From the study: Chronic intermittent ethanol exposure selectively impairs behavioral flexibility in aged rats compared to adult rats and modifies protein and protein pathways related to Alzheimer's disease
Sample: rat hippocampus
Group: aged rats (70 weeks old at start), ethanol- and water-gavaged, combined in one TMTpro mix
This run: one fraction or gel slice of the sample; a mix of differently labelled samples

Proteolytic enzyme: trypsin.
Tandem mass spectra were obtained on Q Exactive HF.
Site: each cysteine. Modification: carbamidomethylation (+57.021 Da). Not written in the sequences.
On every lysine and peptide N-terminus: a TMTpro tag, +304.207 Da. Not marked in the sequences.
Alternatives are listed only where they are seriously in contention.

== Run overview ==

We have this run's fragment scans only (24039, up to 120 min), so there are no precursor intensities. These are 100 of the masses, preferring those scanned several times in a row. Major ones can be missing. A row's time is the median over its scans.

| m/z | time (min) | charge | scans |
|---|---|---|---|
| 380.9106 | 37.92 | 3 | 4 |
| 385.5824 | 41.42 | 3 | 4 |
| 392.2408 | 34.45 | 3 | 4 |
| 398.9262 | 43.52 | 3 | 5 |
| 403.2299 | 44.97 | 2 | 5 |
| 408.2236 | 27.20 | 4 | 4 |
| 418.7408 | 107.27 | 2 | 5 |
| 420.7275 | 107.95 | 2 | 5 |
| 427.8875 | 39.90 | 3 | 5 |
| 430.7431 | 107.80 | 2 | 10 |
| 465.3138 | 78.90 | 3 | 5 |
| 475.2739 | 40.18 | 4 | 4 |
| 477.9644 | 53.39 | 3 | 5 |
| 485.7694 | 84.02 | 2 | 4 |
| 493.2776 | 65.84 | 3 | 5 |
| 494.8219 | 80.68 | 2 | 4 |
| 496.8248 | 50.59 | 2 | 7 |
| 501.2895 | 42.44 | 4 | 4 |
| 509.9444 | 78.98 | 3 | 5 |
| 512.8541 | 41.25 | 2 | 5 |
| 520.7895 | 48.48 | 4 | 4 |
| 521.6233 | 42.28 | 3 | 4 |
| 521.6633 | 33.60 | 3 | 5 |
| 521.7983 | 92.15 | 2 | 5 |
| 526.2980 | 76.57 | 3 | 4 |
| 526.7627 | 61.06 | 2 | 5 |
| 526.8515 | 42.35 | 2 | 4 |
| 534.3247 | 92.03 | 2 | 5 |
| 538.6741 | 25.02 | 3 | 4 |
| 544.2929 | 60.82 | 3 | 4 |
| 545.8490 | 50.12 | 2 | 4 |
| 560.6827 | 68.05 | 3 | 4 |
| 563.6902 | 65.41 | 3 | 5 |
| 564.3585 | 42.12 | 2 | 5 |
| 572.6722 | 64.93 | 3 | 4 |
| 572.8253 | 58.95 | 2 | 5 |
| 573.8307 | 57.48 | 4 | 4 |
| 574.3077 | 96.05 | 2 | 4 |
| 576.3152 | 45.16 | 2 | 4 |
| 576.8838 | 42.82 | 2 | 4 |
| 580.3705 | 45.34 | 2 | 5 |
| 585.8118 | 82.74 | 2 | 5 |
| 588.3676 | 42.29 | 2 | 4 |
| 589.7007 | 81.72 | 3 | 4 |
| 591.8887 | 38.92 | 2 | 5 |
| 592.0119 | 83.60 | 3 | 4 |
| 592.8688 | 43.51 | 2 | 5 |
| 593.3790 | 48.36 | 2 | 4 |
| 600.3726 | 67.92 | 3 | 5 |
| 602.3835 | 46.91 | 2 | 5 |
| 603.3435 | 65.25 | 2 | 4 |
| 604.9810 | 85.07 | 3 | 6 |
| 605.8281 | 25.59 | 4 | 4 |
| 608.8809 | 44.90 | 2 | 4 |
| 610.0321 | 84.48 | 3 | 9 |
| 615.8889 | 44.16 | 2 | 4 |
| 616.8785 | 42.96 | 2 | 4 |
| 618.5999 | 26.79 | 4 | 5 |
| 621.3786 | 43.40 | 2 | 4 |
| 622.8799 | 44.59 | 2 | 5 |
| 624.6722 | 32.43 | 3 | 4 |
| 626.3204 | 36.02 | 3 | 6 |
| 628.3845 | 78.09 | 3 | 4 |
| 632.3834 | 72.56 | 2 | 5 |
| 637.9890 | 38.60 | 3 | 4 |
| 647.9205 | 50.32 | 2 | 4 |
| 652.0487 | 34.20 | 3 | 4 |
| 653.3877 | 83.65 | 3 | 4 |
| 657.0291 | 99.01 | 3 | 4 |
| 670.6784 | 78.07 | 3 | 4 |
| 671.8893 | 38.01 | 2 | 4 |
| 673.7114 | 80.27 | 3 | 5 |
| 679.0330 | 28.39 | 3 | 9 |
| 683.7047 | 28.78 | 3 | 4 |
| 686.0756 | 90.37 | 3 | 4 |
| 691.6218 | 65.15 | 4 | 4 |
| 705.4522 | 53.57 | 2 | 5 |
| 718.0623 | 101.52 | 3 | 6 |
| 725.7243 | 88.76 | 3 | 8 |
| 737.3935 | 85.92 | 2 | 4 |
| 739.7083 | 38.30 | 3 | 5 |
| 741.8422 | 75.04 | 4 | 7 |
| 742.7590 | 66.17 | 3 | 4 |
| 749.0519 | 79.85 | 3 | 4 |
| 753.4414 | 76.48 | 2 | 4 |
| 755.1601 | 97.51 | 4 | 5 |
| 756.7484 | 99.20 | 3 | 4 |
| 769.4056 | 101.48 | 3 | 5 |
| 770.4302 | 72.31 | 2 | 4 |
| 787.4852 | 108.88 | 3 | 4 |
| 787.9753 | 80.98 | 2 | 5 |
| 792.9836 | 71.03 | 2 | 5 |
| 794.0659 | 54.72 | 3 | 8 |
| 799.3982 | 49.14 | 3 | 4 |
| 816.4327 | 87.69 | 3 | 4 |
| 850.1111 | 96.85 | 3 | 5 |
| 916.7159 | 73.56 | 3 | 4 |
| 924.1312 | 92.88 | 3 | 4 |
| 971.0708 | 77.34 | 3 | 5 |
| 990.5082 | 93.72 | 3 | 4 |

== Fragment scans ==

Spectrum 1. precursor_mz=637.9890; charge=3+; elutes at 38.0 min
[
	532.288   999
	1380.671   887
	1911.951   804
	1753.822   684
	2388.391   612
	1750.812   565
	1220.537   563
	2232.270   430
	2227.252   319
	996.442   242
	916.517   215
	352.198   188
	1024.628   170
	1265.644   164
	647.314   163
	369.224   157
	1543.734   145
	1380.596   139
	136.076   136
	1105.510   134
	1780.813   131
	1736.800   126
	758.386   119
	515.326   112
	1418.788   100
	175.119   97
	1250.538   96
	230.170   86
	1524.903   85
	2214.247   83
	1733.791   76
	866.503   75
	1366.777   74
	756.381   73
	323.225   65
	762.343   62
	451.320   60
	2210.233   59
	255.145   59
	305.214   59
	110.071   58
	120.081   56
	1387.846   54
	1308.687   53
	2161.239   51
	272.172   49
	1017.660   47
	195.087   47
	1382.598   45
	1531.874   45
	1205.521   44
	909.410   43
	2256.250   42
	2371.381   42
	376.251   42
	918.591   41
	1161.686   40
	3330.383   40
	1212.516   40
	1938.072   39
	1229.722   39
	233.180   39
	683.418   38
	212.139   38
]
Peptide call: ARPATDSFDDYPPR (0.99)
Protein: Eukaryotic translation initiation factor 4B (Eif4b, Q5RKG9)
Fragment matches: y1 (175.119); y2 (272.172); y3 (369.224); y4 (532.288); y5 (647.314); y6 (762.343); y7 (909.410); y8 (996.442); y10 (1212.516); y12 (1380.596); b1 (376.251); b6 (916.517); b9 (1265.644); b10 (1380.671); b11 (1543.734); y2-NH3 (255.145); y3-NH3 (352.198); b2-NH3 (515.326); b4-NH3 (683.418); p (1911.951); imm(F) (120.081); imm(Y) (136.076); tag ion (305.214)

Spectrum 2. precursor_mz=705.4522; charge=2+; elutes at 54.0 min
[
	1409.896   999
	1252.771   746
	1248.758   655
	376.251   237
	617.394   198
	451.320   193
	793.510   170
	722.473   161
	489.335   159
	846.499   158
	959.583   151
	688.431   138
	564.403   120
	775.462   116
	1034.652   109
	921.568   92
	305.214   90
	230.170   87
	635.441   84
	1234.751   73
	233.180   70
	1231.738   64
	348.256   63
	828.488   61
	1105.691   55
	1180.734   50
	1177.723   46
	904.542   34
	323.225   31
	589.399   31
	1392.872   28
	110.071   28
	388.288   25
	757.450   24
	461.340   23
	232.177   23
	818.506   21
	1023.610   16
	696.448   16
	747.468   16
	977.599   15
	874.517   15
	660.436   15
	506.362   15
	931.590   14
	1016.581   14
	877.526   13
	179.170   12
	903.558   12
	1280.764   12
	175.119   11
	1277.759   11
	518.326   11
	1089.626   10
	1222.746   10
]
Peptide call: ALQASALK (0.99)
Protein: Fructose-bisphosphate aldolase A (Aldoa, P05065)
Fragment matches: y1 (451.320); y2 (564.403); y3 (635.441); y4 (722.473); y5 (793.510); y6 (921.568); y7 (1034.652); b1 (376.251); b2 (489.335); b3 (617.394); b4 (688.431); b5 (775.462); b6 (846.499); b7 (959.583); y6-H2O (903.558); y6-NH3 (904.542); b5-H2O (757.450); b6-H2O (828.488); a1 (348.256); a2 (461.340); a3 (589.399); a4 (660.436); a5 (747.468); a6 (818.506); a7 (931.590); p-H2O^2 (696.448); p (1409.896); tag ion (305.214)

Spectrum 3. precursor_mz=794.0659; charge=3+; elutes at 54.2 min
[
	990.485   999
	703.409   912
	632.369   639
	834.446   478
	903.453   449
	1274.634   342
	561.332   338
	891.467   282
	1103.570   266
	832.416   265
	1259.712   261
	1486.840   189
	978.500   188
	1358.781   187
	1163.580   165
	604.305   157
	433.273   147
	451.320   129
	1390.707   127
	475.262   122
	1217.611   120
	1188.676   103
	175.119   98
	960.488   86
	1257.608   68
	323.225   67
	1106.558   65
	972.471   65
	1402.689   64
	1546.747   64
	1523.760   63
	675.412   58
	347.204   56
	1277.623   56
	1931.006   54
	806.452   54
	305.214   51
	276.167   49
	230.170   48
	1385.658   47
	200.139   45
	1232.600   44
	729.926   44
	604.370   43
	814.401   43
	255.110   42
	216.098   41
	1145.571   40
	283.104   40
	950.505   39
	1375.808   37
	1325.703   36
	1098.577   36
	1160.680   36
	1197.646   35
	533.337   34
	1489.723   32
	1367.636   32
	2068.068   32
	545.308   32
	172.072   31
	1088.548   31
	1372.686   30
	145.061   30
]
Peptide call: QQAAMGSQGNLSAEVEQATR (0.99)
Protein: V-type proton ATPase subunit G (Atp6v1g2, F7EMR7)
Fragment matches: y1 (175.119); y2 (276.167); y3 (347.204); y4 (475.262); y5 (604.305); y7 (832.416); y8 (903.453); y9 (990.485); y10 (1103.570); y11 (1217.611); y12 (1274.634); y13 (1402.689); y14 (1489.723); y15 (1546.747); b1 (433.273); b2 (561.332); b3 (632.369); b4 (703.409); b5 (834.446); b6 (891.467); b7 (978.500); b8 (1106.558); b9 (1163.580); b10 (1277.623); b11 (1390.707); y7-H2O (814.401); y9-H2O (972.471); y12-NH3 (1257.608); y13-NH3 (1385.658); b7-H2O (960.488); b8-H2O (1088.548); b9-H2O (1145.571); b11-H2O (1372.686); a2 (533.337); a3 (604.370); a4 (675.412); a5 (806.452); a7 (950.505); internal GS (145.061); internal GN (172.072); internal SQ (216.098); tag ion (305.214)

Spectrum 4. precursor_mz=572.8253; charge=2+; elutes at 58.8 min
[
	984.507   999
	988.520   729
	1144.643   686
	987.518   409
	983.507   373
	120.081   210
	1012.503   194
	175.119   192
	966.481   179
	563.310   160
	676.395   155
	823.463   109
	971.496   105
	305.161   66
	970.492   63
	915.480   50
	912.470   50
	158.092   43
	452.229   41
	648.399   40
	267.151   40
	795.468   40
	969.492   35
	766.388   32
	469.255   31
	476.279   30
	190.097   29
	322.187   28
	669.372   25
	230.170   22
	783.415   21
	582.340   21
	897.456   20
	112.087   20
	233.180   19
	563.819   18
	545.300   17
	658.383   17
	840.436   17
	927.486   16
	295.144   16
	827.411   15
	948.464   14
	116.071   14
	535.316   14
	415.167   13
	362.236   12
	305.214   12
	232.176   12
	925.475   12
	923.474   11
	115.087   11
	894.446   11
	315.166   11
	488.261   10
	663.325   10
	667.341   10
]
Peptide call: GNSLFFR (0.99)
Protein: Mitochondrial carrier homolog 2 (Mtch2, A0A0G2K7P7)
Fragment matches: y1 (175.119); y2 (322.187); y3 (469.255); y4 (582.340); y5 (669.372); y6 (783.415); b1 (362.236); b2 (476.279); b3 (563.310); b4 (676.395); b5 (823.463); y1-NH3 (158.092); y2-NH3 (305.161); y3-NH3 (452.229); y6-NH3 (766.388); b3-H2O (545.300); b4-H2O (658.383); a3 (535.316); a4 (648.399); a5 (795.468); p-H2O^2 (563.819); p (1144.643); internal NSL (315.166); imm(R-NH3) (112.087); imm(F) (120.081); tag ion (305.214)

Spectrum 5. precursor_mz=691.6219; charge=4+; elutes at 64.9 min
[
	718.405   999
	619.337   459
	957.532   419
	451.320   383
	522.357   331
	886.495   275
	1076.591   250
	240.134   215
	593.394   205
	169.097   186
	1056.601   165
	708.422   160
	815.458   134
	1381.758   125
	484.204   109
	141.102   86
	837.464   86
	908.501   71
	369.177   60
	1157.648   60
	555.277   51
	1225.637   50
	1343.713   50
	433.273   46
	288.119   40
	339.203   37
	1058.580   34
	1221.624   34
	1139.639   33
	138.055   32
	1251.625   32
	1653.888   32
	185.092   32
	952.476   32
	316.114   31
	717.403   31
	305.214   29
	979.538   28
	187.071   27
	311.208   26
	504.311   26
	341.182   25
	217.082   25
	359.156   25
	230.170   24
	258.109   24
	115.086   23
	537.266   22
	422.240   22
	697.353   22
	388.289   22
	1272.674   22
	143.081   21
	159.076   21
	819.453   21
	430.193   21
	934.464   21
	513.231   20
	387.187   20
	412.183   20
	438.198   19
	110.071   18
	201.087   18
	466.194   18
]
Peptide call: QADVPAAVTDAAATTPAAEDAAK (0.99)
Protein: Neuromodulin (Gap43, P07936)
Fragment matches: y1 (451.320); y2 (522.357); y3 (593.394); y4 (708.422); y5 (837.464); y6 (908.501); y7 (979.538); y8 (1076.591); b1 (433.273); b2 (504.311); b3 (619.337); b4 (718.405); b5 (815.458); b6 (886.495); b7 (957.532); b8 (1056.601); b9 (1157.648); b10 (1272.674); b11 (1343.713); y5-H2O (819.453); y8-H2O (1058.580); b9-H2O (1139.639); internal AA-CO (115.086); internal PA-CO (141.102); internal AA (143.081); internal AD-CO (159.076); internal PA (169.097); internal AD (187.071); internal AE (201.087); internal TD (217.082); internal PAA (240.134); internal DAA (258.109); internal TDA (288.119); internal AED (316.114); internal VPAA (339.203); internal TPAA (341.182); internal TDAA (359.156); internal PAAE (369.177); internal AVTD (387.187); internal PAAED (484.204); internal PAAVTD (555.277); tag ion (305.214)

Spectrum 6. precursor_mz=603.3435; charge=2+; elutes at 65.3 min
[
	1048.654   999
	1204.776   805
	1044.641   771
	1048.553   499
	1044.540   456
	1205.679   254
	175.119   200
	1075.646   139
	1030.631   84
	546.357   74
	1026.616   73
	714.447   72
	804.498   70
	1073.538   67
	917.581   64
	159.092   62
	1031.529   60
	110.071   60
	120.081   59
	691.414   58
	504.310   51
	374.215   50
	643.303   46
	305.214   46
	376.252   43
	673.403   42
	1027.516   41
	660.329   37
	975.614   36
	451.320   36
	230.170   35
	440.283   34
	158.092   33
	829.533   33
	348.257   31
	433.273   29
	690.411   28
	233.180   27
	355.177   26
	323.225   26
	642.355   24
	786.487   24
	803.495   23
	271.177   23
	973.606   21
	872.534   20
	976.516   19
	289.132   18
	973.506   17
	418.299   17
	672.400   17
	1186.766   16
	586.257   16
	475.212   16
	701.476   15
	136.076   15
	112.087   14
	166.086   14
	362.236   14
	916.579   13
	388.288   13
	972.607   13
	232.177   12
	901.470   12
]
Peptide call: GALPAWMR (0.90)
Protein: Transmembrane protein 229A (Tmem229a, A0ABK0LBW2)
Fragment matches: y1 (175.119); y5 (660.329); b1 (362.236); b2 (433.273); b3 (546.357); b5 (714.447); y1-NH3 (158.092); y2-NH3 (289.132); y3-NH3 (475.212); y5-NH3 (643.303); p (1205.679); imm(R-NH3) (112.087); imm(W) (159.092); tag ion (305.214)

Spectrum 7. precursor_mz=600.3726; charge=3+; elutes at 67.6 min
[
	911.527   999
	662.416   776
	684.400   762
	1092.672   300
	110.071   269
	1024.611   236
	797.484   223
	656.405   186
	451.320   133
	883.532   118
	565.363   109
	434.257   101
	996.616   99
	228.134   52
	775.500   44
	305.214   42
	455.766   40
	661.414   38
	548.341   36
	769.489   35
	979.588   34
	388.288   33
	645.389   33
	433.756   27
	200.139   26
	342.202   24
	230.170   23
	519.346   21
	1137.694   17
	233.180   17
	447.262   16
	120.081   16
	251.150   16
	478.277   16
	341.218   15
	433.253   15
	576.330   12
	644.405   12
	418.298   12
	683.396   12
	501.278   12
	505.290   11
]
Peptide call: ELHINLIPNK (0.99)
Protein: Heat shock protein HSP 90-alpha (Hsp90aa1, P82995)
Fragment matches: y1 (451.320); y2 (565.363); y3 (662.416); y4 (775.500); b1 (434.257); b3 (684.400); b4 (797.484); b5 (911.527); b6 (1024.611); b7 (1137.694); y2-NH3 (548.341); y3-H2O (644.405); y3-NH3 (645.389); b5-H2O^2 (447.262); a2 (519.346); a3 (656.405); a4 (769.489); a5 (883.532); a6 (996.616); internal IN-CO (200.139); internal IN (228.134); internal LH (251.150); internal INL (341.218); internal LHIN (478.277); imm(H) (110.071); tag ion (305.214)

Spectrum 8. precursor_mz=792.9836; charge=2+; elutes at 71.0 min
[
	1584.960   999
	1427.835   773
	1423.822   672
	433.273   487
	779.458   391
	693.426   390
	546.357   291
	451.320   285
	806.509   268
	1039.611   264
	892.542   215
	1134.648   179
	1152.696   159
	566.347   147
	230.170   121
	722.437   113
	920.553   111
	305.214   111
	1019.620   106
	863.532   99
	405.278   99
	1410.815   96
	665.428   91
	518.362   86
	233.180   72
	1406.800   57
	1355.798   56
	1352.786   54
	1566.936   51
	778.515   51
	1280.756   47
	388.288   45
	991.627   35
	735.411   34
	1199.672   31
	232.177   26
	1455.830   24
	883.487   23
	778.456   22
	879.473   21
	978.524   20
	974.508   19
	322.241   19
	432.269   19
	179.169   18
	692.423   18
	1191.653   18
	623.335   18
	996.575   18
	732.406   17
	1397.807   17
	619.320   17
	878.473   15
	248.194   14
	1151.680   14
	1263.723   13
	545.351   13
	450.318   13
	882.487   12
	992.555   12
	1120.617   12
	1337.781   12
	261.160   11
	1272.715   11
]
Peptide call: QIFLGGVDK (0.99)
Protein: ADP/ATP translocase 2 (Slc25a5, Q09073)
Fragment matches: y1 (451.320); y2 (566.347); y4 (722.437); y5 (779.458); y6 (892.542); y7 (1039.611); y8 (1152.696); b1 (433.273); b2 (546.357); b3 (693.426); b4 (806.509); b5 (863.532); b6 (920.553); b7 (1019.620); b8 (1134.648); a1 (405.278); a2 (518.362); a4 (778.515); a7 (991.627); p (1584.960); internal IF (261.160); tag ion (305.214)

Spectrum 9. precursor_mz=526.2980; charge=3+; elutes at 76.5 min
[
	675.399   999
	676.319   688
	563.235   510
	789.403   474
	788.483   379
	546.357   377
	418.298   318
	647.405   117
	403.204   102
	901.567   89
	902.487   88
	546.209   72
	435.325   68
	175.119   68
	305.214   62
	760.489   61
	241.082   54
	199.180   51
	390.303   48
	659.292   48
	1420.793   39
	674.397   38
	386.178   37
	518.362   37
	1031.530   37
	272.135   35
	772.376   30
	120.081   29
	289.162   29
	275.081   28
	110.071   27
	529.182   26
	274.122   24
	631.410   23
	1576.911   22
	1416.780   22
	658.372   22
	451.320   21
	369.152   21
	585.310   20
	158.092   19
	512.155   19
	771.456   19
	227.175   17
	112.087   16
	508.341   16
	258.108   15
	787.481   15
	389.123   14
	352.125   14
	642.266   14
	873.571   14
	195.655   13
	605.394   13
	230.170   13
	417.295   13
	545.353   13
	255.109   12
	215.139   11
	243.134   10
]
Peptide call: LQELLLCNNR (0.99)
Protein: Geranylgeranyl transferase type-2 subunit alpha (Rabggta, Q08602)
Fragment matches: y1 (175.119); y2 (289.162); y3 (403.204); y4 (563.235); y5 (676.319); y6 (789.403); y7 (902.487); y8 (1031.530); b1 (418.298); b2 (546.357); b3 (675.399); b4 (788.483); b5 (901.567); y1-NH3 (158.092); y2-NH3 (272.135); y3-NH3 (386.178); y4-NH3 (546.209); y5-NH3 (659.292); y6-NH3 (772.376); b3-NH3 (658.372); b4-NH3 (771.456); a1 (390.303); a2 (518.362); a3 (647.405); a4 (760.489); a5 (873.571); internal LL-CO (199.180); internal EL-CO (215.139); internal LL (227.175); internal EL (243.134); internal QE (258.108); internal LC (274.122); internal CN (275.081); internal CNN (389.123); imm(R-NH3) (112.087); tag ion (305.214)

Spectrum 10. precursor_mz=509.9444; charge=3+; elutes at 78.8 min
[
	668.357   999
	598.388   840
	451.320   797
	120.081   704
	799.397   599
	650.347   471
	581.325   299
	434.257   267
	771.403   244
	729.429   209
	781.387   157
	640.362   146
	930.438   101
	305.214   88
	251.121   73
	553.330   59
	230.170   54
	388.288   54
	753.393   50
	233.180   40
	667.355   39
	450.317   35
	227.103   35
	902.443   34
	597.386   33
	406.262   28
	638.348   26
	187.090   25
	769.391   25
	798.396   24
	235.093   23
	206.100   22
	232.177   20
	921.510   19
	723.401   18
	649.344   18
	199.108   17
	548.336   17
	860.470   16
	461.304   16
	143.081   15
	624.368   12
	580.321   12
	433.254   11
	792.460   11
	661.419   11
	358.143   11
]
Peptide call: EFSMMFK (0.99)
Protein: Spectrin alpha chain, non-erythrocytic 1 (Sptan1, P16086)
Fragment matches: y1 (451.320); y2 (598.388); y3 (729.429); y4 (860.470); b1 (434.257); b2 (581.325); b3 (668.357); b4 (799.397); b5 (930.438); b3-H2O (650.347); b4-H2O (781.387); a1 (406.262); a2 (553.330); a3 (640.362); a4 (771.403); a5 (902.443); imm(F) (120.081); tag ion (305.214)

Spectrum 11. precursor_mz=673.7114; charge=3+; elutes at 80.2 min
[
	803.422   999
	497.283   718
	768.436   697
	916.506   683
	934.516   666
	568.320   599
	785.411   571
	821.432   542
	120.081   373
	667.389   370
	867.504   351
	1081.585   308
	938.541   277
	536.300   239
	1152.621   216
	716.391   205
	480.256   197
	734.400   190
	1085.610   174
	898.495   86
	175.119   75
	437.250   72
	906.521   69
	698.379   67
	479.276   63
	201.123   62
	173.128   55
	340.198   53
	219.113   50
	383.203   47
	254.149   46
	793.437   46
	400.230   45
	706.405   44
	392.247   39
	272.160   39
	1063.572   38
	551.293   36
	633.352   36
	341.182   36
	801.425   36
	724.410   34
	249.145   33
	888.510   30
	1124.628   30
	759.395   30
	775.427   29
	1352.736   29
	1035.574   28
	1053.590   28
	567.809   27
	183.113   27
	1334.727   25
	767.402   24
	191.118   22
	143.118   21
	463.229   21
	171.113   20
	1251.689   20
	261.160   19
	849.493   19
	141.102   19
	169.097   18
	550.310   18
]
Peptide call: SSGPTSLFAVTVAPPGAR (0.99)
Protein: Heterogeneous nuclear ribonucleoprotein U (Hnrnpu, Q6IMY8)
Fragment matches: y1 (175.119); y4 (400.230); y5 (497.283); y5^2 (249.145); y6 (568.320); y7 (667.389); y8 (768.436); y9 (867.504); y10 (938.541); y11 (1085.610); b1 (392.247); b2 (479.276); b3 (536.300); b4 (633.352); b5 (734.400); b6 (821.432); b7 (934.516); b8 (1081.585); b9 (1152.621); b10 (1251.689); b11 (1352.736); y4-NH3 (383.203); y5-NH3 (480.256); y6-NH3 (551.293); y9-H2O (849.493); b5-H2O (716.391); b6-H2O (803.422); b7-H2O (916.506); b8-H2O (1063.572); b11-H2O (1334.727); a5 (706.405); a6 (793.437); a7 (906.521); a8 (1053.590); a9 (1124.628); internal AP-CO (141.102); internal AV-CO (143.118); internal AP (169.097); internal AV (171.113); internal SL-CO (173.128); internal SL-H2O (183.113); internal FA-CO (191.118); internal SL (201.123); internal FA (219.113); internal AVT-H2O (254.149); internal LF (261.160); internal AVT (272.160); imm(F) (120.081)

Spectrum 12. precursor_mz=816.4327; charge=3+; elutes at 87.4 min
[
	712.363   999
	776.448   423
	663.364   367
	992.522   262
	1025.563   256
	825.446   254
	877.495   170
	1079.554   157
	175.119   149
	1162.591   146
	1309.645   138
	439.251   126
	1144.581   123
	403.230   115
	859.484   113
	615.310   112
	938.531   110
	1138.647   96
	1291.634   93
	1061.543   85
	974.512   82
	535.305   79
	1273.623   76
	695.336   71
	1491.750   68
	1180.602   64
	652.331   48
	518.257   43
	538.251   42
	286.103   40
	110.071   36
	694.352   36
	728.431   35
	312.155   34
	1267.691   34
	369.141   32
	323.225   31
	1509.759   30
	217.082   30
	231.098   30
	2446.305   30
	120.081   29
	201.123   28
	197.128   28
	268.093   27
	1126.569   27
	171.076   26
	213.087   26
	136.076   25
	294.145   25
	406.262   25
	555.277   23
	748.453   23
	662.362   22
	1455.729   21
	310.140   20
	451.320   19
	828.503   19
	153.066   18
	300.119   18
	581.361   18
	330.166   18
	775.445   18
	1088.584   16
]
Peptide call: TEQLTDSTEISLLPPDIDR (0.99)
Protein: Glycerol-3-phosphate dehydrogenase, mitochondrial (Gpd2, P35571)
Fragment matches: y1 (175.119); y3 (403.230); y4 (518.257); y5 (615.310); y6 (712.363); y7 (825.446); y8 (938.531); y9 (1025.563); y10 (1138.647); y11 (1267.691); b1 (406.262); b2 (535.305); b3 (663.364); b4 (776.448); b5 (877.495); b6 (992.522); b7 (1079.554); b8 (1180.602); b9 (1309.645); b11 (1509.759); y6-H2O (694.352); y6-NH3 (695.336); b5-H2O (859.484); b6-H2O (974.512); b7-H2O (1061.543); b8-H2O (1162.591); b9-H2O (1291.634); b11-H2O (1491.750); a4 (748.453); internal IS (201.123); internal PD (213.087); internal TD (217.082); internal TE (231.098); internal PPD (310.140); internal LTD-H2O (312.155); internal LTD (330.166); internal PPDID (538.251)

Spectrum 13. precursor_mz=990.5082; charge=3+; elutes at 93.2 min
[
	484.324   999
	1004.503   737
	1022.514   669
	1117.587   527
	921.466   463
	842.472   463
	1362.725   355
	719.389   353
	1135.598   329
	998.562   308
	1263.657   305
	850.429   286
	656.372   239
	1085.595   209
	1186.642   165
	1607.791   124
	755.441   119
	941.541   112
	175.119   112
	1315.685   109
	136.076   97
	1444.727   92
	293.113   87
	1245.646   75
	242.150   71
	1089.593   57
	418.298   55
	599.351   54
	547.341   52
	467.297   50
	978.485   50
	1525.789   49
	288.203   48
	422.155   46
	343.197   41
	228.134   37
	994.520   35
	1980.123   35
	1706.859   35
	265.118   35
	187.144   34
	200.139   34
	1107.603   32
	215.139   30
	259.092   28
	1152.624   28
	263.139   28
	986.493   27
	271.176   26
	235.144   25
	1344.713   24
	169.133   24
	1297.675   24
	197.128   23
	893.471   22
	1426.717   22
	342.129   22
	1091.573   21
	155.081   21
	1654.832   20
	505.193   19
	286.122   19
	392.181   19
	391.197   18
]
Peptide call: LEGDMATIQVYEETSGVSVGDPVLR (0.99)
Protein: V-type proton ATPase catalytic subunit A (Atp6v1a, A0A1W2Q641)
Fragment matches: y1 (175.119); y2 (288.203); y4 (484.324); y5 (599.351); y6 (656.372); y7 (755.441); y8 (842.472); y9 (941.541); y10 (998.562); y11 (1085.595); y12 (1186.642); y13 (1315.685); y14 (1444.727); y15 (1607.791); y16 (1706.859); b1 (418.298); b2 (547.341); b4 (719.389); b5 (850.429); b6 (921.466); b7 (1022.514); b8 (1135.598); b9 (1263.657); b10 (1362.725); b11 (1525.789); b12 (1654.832); y2-NH3 (271.176); y4-NH3 (467.297); y13-H2O (1297.675); y14-H2O (1426.717); b7-H2O (1004.503); b8-H2O (1117.587); b9-H2O (1245.646); b10-H2O (1344.713); a6 (893.471); a7 (994.520); a8 (1107.603); internal PV-CO (169.133); internal TI-CO (187.144); internal PV (197.128); internal QV-CO (200.139); internal TI (215.139); internal QV (228.134); internal VY-CO (235.144); internal IQ (242.150); internal EE (259.092); internal VY (263.139); internal YE-CO (265.118); internal YE (293.113); internal TIQ (343.197); internal QVY (391.197); internal VYE (392.181); internal YEE (422.155); imm(Y) (136.076)

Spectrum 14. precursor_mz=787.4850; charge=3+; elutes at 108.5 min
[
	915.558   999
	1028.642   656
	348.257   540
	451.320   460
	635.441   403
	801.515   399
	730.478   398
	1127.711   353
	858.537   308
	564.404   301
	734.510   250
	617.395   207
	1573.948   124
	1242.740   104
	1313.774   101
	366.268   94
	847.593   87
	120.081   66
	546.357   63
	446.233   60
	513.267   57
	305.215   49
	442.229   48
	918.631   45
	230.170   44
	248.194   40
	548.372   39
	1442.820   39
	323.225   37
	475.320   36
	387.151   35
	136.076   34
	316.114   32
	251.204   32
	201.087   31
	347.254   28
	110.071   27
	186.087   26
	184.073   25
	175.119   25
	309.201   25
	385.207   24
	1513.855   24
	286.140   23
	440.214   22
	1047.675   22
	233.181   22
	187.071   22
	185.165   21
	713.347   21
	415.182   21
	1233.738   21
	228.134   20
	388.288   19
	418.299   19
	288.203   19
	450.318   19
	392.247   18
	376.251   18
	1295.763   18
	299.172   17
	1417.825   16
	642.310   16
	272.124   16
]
Peptide call: AVAAIAGGLVDAEALVALK (0.99)
Protein: NADH-ubiquinone oxidoreductase 75 kDa subunit, mitochondrial (Ndufs1, Q66HF1)
Fragment matches: y1 (451.320); y2 (564.404); y3 (635.441); y4 (734.510); y5 (847.593); y6 (918.631); y7 (1047.675); y9 (1233.738); b1 (376.251); b2 (475.320); b3 (546.357); b4 (617.395); b5 (730.478); b6 (801.515); b7 (858.537); b8 (915.558); b9 (1028.642); b10 (1127.711); b11 (1242.740); b12 (1313.774); b13 (1442.820); b14 (1513.855); b12-H2O (1295.763); a1 (348.257); internal AGG (186.087); internal DA (187.071); internal AE (201.087); internal GGL (228.134); internal AEA (272.124); internal VDA (286.140); internal IAGG (299.172); internal DAE (316.114); internal GLVD (385.207); internal DAEA (387.151); internal VDAE (415.182); tag ion (305.215)

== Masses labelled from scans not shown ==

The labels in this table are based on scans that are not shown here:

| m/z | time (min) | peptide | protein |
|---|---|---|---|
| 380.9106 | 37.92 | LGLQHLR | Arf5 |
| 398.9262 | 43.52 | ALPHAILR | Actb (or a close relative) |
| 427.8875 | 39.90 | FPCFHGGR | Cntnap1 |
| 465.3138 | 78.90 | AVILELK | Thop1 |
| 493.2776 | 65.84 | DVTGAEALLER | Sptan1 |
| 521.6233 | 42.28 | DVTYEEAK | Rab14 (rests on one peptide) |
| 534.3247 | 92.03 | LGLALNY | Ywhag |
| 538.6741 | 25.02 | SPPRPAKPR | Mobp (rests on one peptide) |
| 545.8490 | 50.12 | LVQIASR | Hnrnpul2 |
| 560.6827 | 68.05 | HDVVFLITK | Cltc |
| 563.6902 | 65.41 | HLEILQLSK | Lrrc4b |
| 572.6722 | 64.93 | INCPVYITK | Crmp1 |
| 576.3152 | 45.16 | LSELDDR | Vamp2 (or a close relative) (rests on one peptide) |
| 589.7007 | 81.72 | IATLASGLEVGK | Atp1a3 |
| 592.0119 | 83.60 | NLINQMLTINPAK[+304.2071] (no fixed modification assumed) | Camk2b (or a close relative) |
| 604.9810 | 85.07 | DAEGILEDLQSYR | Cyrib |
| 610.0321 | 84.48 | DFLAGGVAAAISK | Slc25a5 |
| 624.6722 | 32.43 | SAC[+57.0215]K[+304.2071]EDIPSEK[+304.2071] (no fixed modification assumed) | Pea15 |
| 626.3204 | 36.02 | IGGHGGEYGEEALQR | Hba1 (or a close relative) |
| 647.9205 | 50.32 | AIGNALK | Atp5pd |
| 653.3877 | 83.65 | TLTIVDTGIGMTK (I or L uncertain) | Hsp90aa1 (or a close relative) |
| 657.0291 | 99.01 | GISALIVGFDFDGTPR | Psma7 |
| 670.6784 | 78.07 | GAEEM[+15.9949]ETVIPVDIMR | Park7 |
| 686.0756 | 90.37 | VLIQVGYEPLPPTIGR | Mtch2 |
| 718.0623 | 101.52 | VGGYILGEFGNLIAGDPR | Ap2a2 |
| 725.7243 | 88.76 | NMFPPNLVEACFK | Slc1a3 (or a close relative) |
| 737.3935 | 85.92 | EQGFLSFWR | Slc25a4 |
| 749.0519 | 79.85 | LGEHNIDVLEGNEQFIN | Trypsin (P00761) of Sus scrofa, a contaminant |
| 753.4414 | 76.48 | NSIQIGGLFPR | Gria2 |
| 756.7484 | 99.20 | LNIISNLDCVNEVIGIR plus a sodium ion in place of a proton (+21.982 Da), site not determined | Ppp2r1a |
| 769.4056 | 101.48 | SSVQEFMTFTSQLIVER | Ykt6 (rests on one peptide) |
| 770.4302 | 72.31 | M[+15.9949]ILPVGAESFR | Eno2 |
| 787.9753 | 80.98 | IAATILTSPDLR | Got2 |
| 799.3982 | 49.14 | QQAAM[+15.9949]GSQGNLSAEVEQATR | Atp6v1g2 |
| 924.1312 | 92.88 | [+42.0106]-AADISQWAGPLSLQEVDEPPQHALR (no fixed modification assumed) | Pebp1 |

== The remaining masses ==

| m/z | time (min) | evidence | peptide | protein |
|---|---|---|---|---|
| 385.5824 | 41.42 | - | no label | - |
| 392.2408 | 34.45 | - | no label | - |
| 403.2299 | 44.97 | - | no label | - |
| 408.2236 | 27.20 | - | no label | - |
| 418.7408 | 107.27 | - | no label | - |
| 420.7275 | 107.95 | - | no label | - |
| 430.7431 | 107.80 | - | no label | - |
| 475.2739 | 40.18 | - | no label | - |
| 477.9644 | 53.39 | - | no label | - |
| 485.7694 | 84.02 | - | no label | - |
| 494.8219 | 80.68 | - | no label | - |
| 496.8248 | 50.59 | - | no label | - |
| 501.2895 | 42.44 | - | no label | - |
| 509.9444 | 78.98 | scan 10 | EFSMMFK | Sptan1 |
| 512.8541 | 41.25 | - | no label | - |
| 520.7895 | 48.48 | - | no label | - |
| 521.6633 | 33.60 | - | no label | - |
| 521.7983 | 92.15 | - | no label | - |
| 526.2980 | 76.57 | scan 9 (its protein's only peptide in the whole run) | LQELLLCNNR | Rabggta (rests on one peptide) |
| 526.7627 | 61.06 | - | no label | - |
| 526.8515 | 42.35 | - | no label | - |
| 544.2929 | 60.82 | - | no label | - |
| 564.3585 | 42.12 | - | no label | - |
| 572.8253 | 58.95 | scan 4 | GNSLFFR | Mtch2 |
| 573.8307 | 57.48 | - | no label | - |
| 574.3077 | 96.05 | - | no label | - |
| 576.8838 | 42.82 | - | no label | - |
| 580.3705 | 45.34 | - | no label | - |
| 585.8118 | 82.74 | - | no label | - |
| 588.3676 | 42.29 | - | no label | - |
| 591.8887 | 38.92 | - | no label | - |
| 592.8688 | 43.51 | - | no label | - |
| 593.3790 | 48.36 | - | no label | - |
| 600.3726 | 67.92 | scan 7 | ELHINLIPNK | Hsp90aa1 |
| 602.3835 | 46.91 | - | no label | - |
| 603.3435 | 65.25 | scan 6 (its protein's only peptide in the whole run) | GALPAWMR | Tmem229a (rests on one peptide) |
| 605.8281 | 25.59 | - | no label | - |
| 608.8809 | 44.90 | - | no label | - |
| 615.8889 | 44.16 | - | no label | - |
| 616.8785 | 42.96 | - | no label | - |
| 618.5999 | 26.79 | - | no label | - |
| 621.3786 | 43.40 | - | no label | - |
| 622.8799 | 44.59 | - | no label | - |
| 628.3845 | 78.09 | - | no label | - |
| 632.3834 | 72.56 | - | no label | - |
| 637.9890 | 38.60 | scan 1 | ARPATDSFDDYPPR | Eif4b |
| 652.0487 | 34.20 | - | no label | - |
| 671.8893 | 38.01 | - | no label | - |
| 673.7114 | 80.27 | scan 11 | SSGPTSLFAVTVAPPGAR | Hnrnpu |
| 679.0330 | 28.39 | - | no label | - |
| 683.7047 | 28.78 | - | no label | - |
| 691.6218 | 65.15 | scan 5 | QADVPAAVTDAAATTPAAEDAAK | Gap43 |
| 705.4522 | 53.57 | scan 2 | ALQASALK | Aldoa |
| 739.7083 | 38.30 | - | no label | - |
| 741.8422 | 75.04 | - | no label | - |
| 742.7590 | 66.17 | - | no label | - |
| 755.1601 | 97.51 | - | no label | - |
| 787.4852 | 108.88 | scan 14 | AVAAIAGGLVDAEALVALK | Ndufs1 |
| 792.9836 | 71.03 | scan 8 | QIFLGGVDK | Slc25a5 |
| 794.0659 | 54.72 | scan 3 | QQAAMGSQGNLSAEVEQATR | Atp6v1g2 |
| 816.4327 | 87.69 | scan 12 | TEQLTDSTEISLLPPDIDR | Gpd2 |
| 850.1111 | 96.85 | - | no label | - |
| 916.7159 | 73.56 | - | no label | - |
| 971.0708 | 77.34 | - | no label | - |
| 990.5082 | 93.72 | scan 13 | LEGDMATIQVYEETSGVSVGDPVLR | Atp6v1a |

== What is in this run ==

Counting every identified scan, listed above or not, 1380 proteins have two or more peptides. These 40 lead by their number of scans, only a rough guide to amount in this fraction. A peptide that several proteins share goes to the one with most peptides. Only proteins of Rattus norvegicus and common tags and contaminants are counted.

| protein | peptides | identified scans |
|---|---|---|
| Tubulin beta-2A chain (Tubb2a, P85108) | 29 | 98 |
| Tubulin alpha-1B chain (Tuba1b, Q6P9V9) (or a close relative) | 19 | 87 |
| Spectrin alpha chain, non-erythrocytic 1 (Sptan1, P16086) | 32 | 67 |
| Sodium/potassium-transporting ATPase subunit alpha-3 (Atp1a3, P06687) | 21 | 51 |
| Actin, cytoplasmic 1 (Actb, P60711) | 18 | 40 |
| Dynamin-1 (Dnm1, P21575) | 17 | 34 |
| Microtubule-associated protein 2 (Map2, P15146) | 23 | 32 |
| Non-selective voltage-gated ion channel VDAC1 (Vdac1, Q9Z2L0) | 9 | 32 |
| Microtubule-associated protein 1B (Map1b, P15205) | 17 | 31 |
| NADH-ubiquinone oxidoreductase 75 kDa subunit, mitochondrial (Ndufs1, Q66HF1) | 9 | 31 |
| Heat shock protein HSP 90-alpha (Hsp90aa1, P82995) | 14 | 30 |
| Excitatory amino acid transporter 1 (Slc1a3, P24942) | 4 | 30 |
| Microtubule-associated protein 1A (Map1a, P34926) | 22 | 29 |
| Clathrin heavy chain 1 (Cltc, P11442) | 19 | 29 |
| Hexokinase-1 (Hk1, P05708) | 14 | 28 |
| Glyceraldehyde-3-phosphate dehydrogenase (Gapdh, P04797) | 13 | 28 |
| Gamma-enolase (Eno2, P07323) | 9 | 28 |
| AP-2 complex subunit alpha-2 (Ap2a2, P18484) | 11 | 26 |
| Cytoplasmic dynein 1 heavy chain 1 (Dync1h1, P38650) | 21 | 25 |
| Spectrin beta chain (Sptbn1, A6JQC5) | 20 | 25 |
| Spectrin beta chain, non-erythrocytic 2 (Sptbn2, Q9QWN8) | 15 | 25 |
| V-type proton ATPase catalytic subunit A (Atp6v1a, A0A1W2Q641) | 10 | 25 |
| Pyruvate kinase PKM (Pkm, P11980) | 14 | 23 |
| Dmx-like 2 (Dmxl2, F1M3W5) | 13 | 22 |
| Dihydropyrimidinase-related protein 2 (Dpysl2, P47942) | 8 | 22 |
| ADP/ATP translocase 2 (Slc25a5, Q09073) | 2 | 22 |
| Plectin (Plec, P30427) | 17 | 21 |
| Fructose-bisphosphate aldolase A (Aldoa, P05065) | 9 | 21 |
| Dihydropyrimidinase-related protein 1 (Crmp1, Q62950) | 4 | 20 |
| Aminopeptidase (Npepps, F1M9V7) | 14 | 19 |
| Glial fibrillary acidic protein (Gfap, P47819) | 10 | 19 |
| Excitatory amino acid transporter 2 (Slc1a2, P31596) | 11 | 18 |
| Heat shock 70 kDa protein 4 (Hspa4, O88600) | 11 | 18 |
| ADP/ATP translocase 1 (Slc25a4, Q05962) | 9 | 18 |
| Microtubule-actin cross-linking factor 1 (Macf1, D3ZHV2) | 15 | 17 |
| Ankyrin 2 (Ank2, A0A0G2KAS9) | 12 | 17 |
| Transitional endoplasmic reticulum ATPase (Vcp, P46462) | 11 | 17 |
| Myelin proteolipid protein (Plp1, P60203) | 10 | 17 |
| ATP-dependent 6-phosphofructokinase, platelet type (Pfkp, P47860) | 10 | 17 |
| Septin-7 (Septin7, Q9WVC0) | 10 | 17 |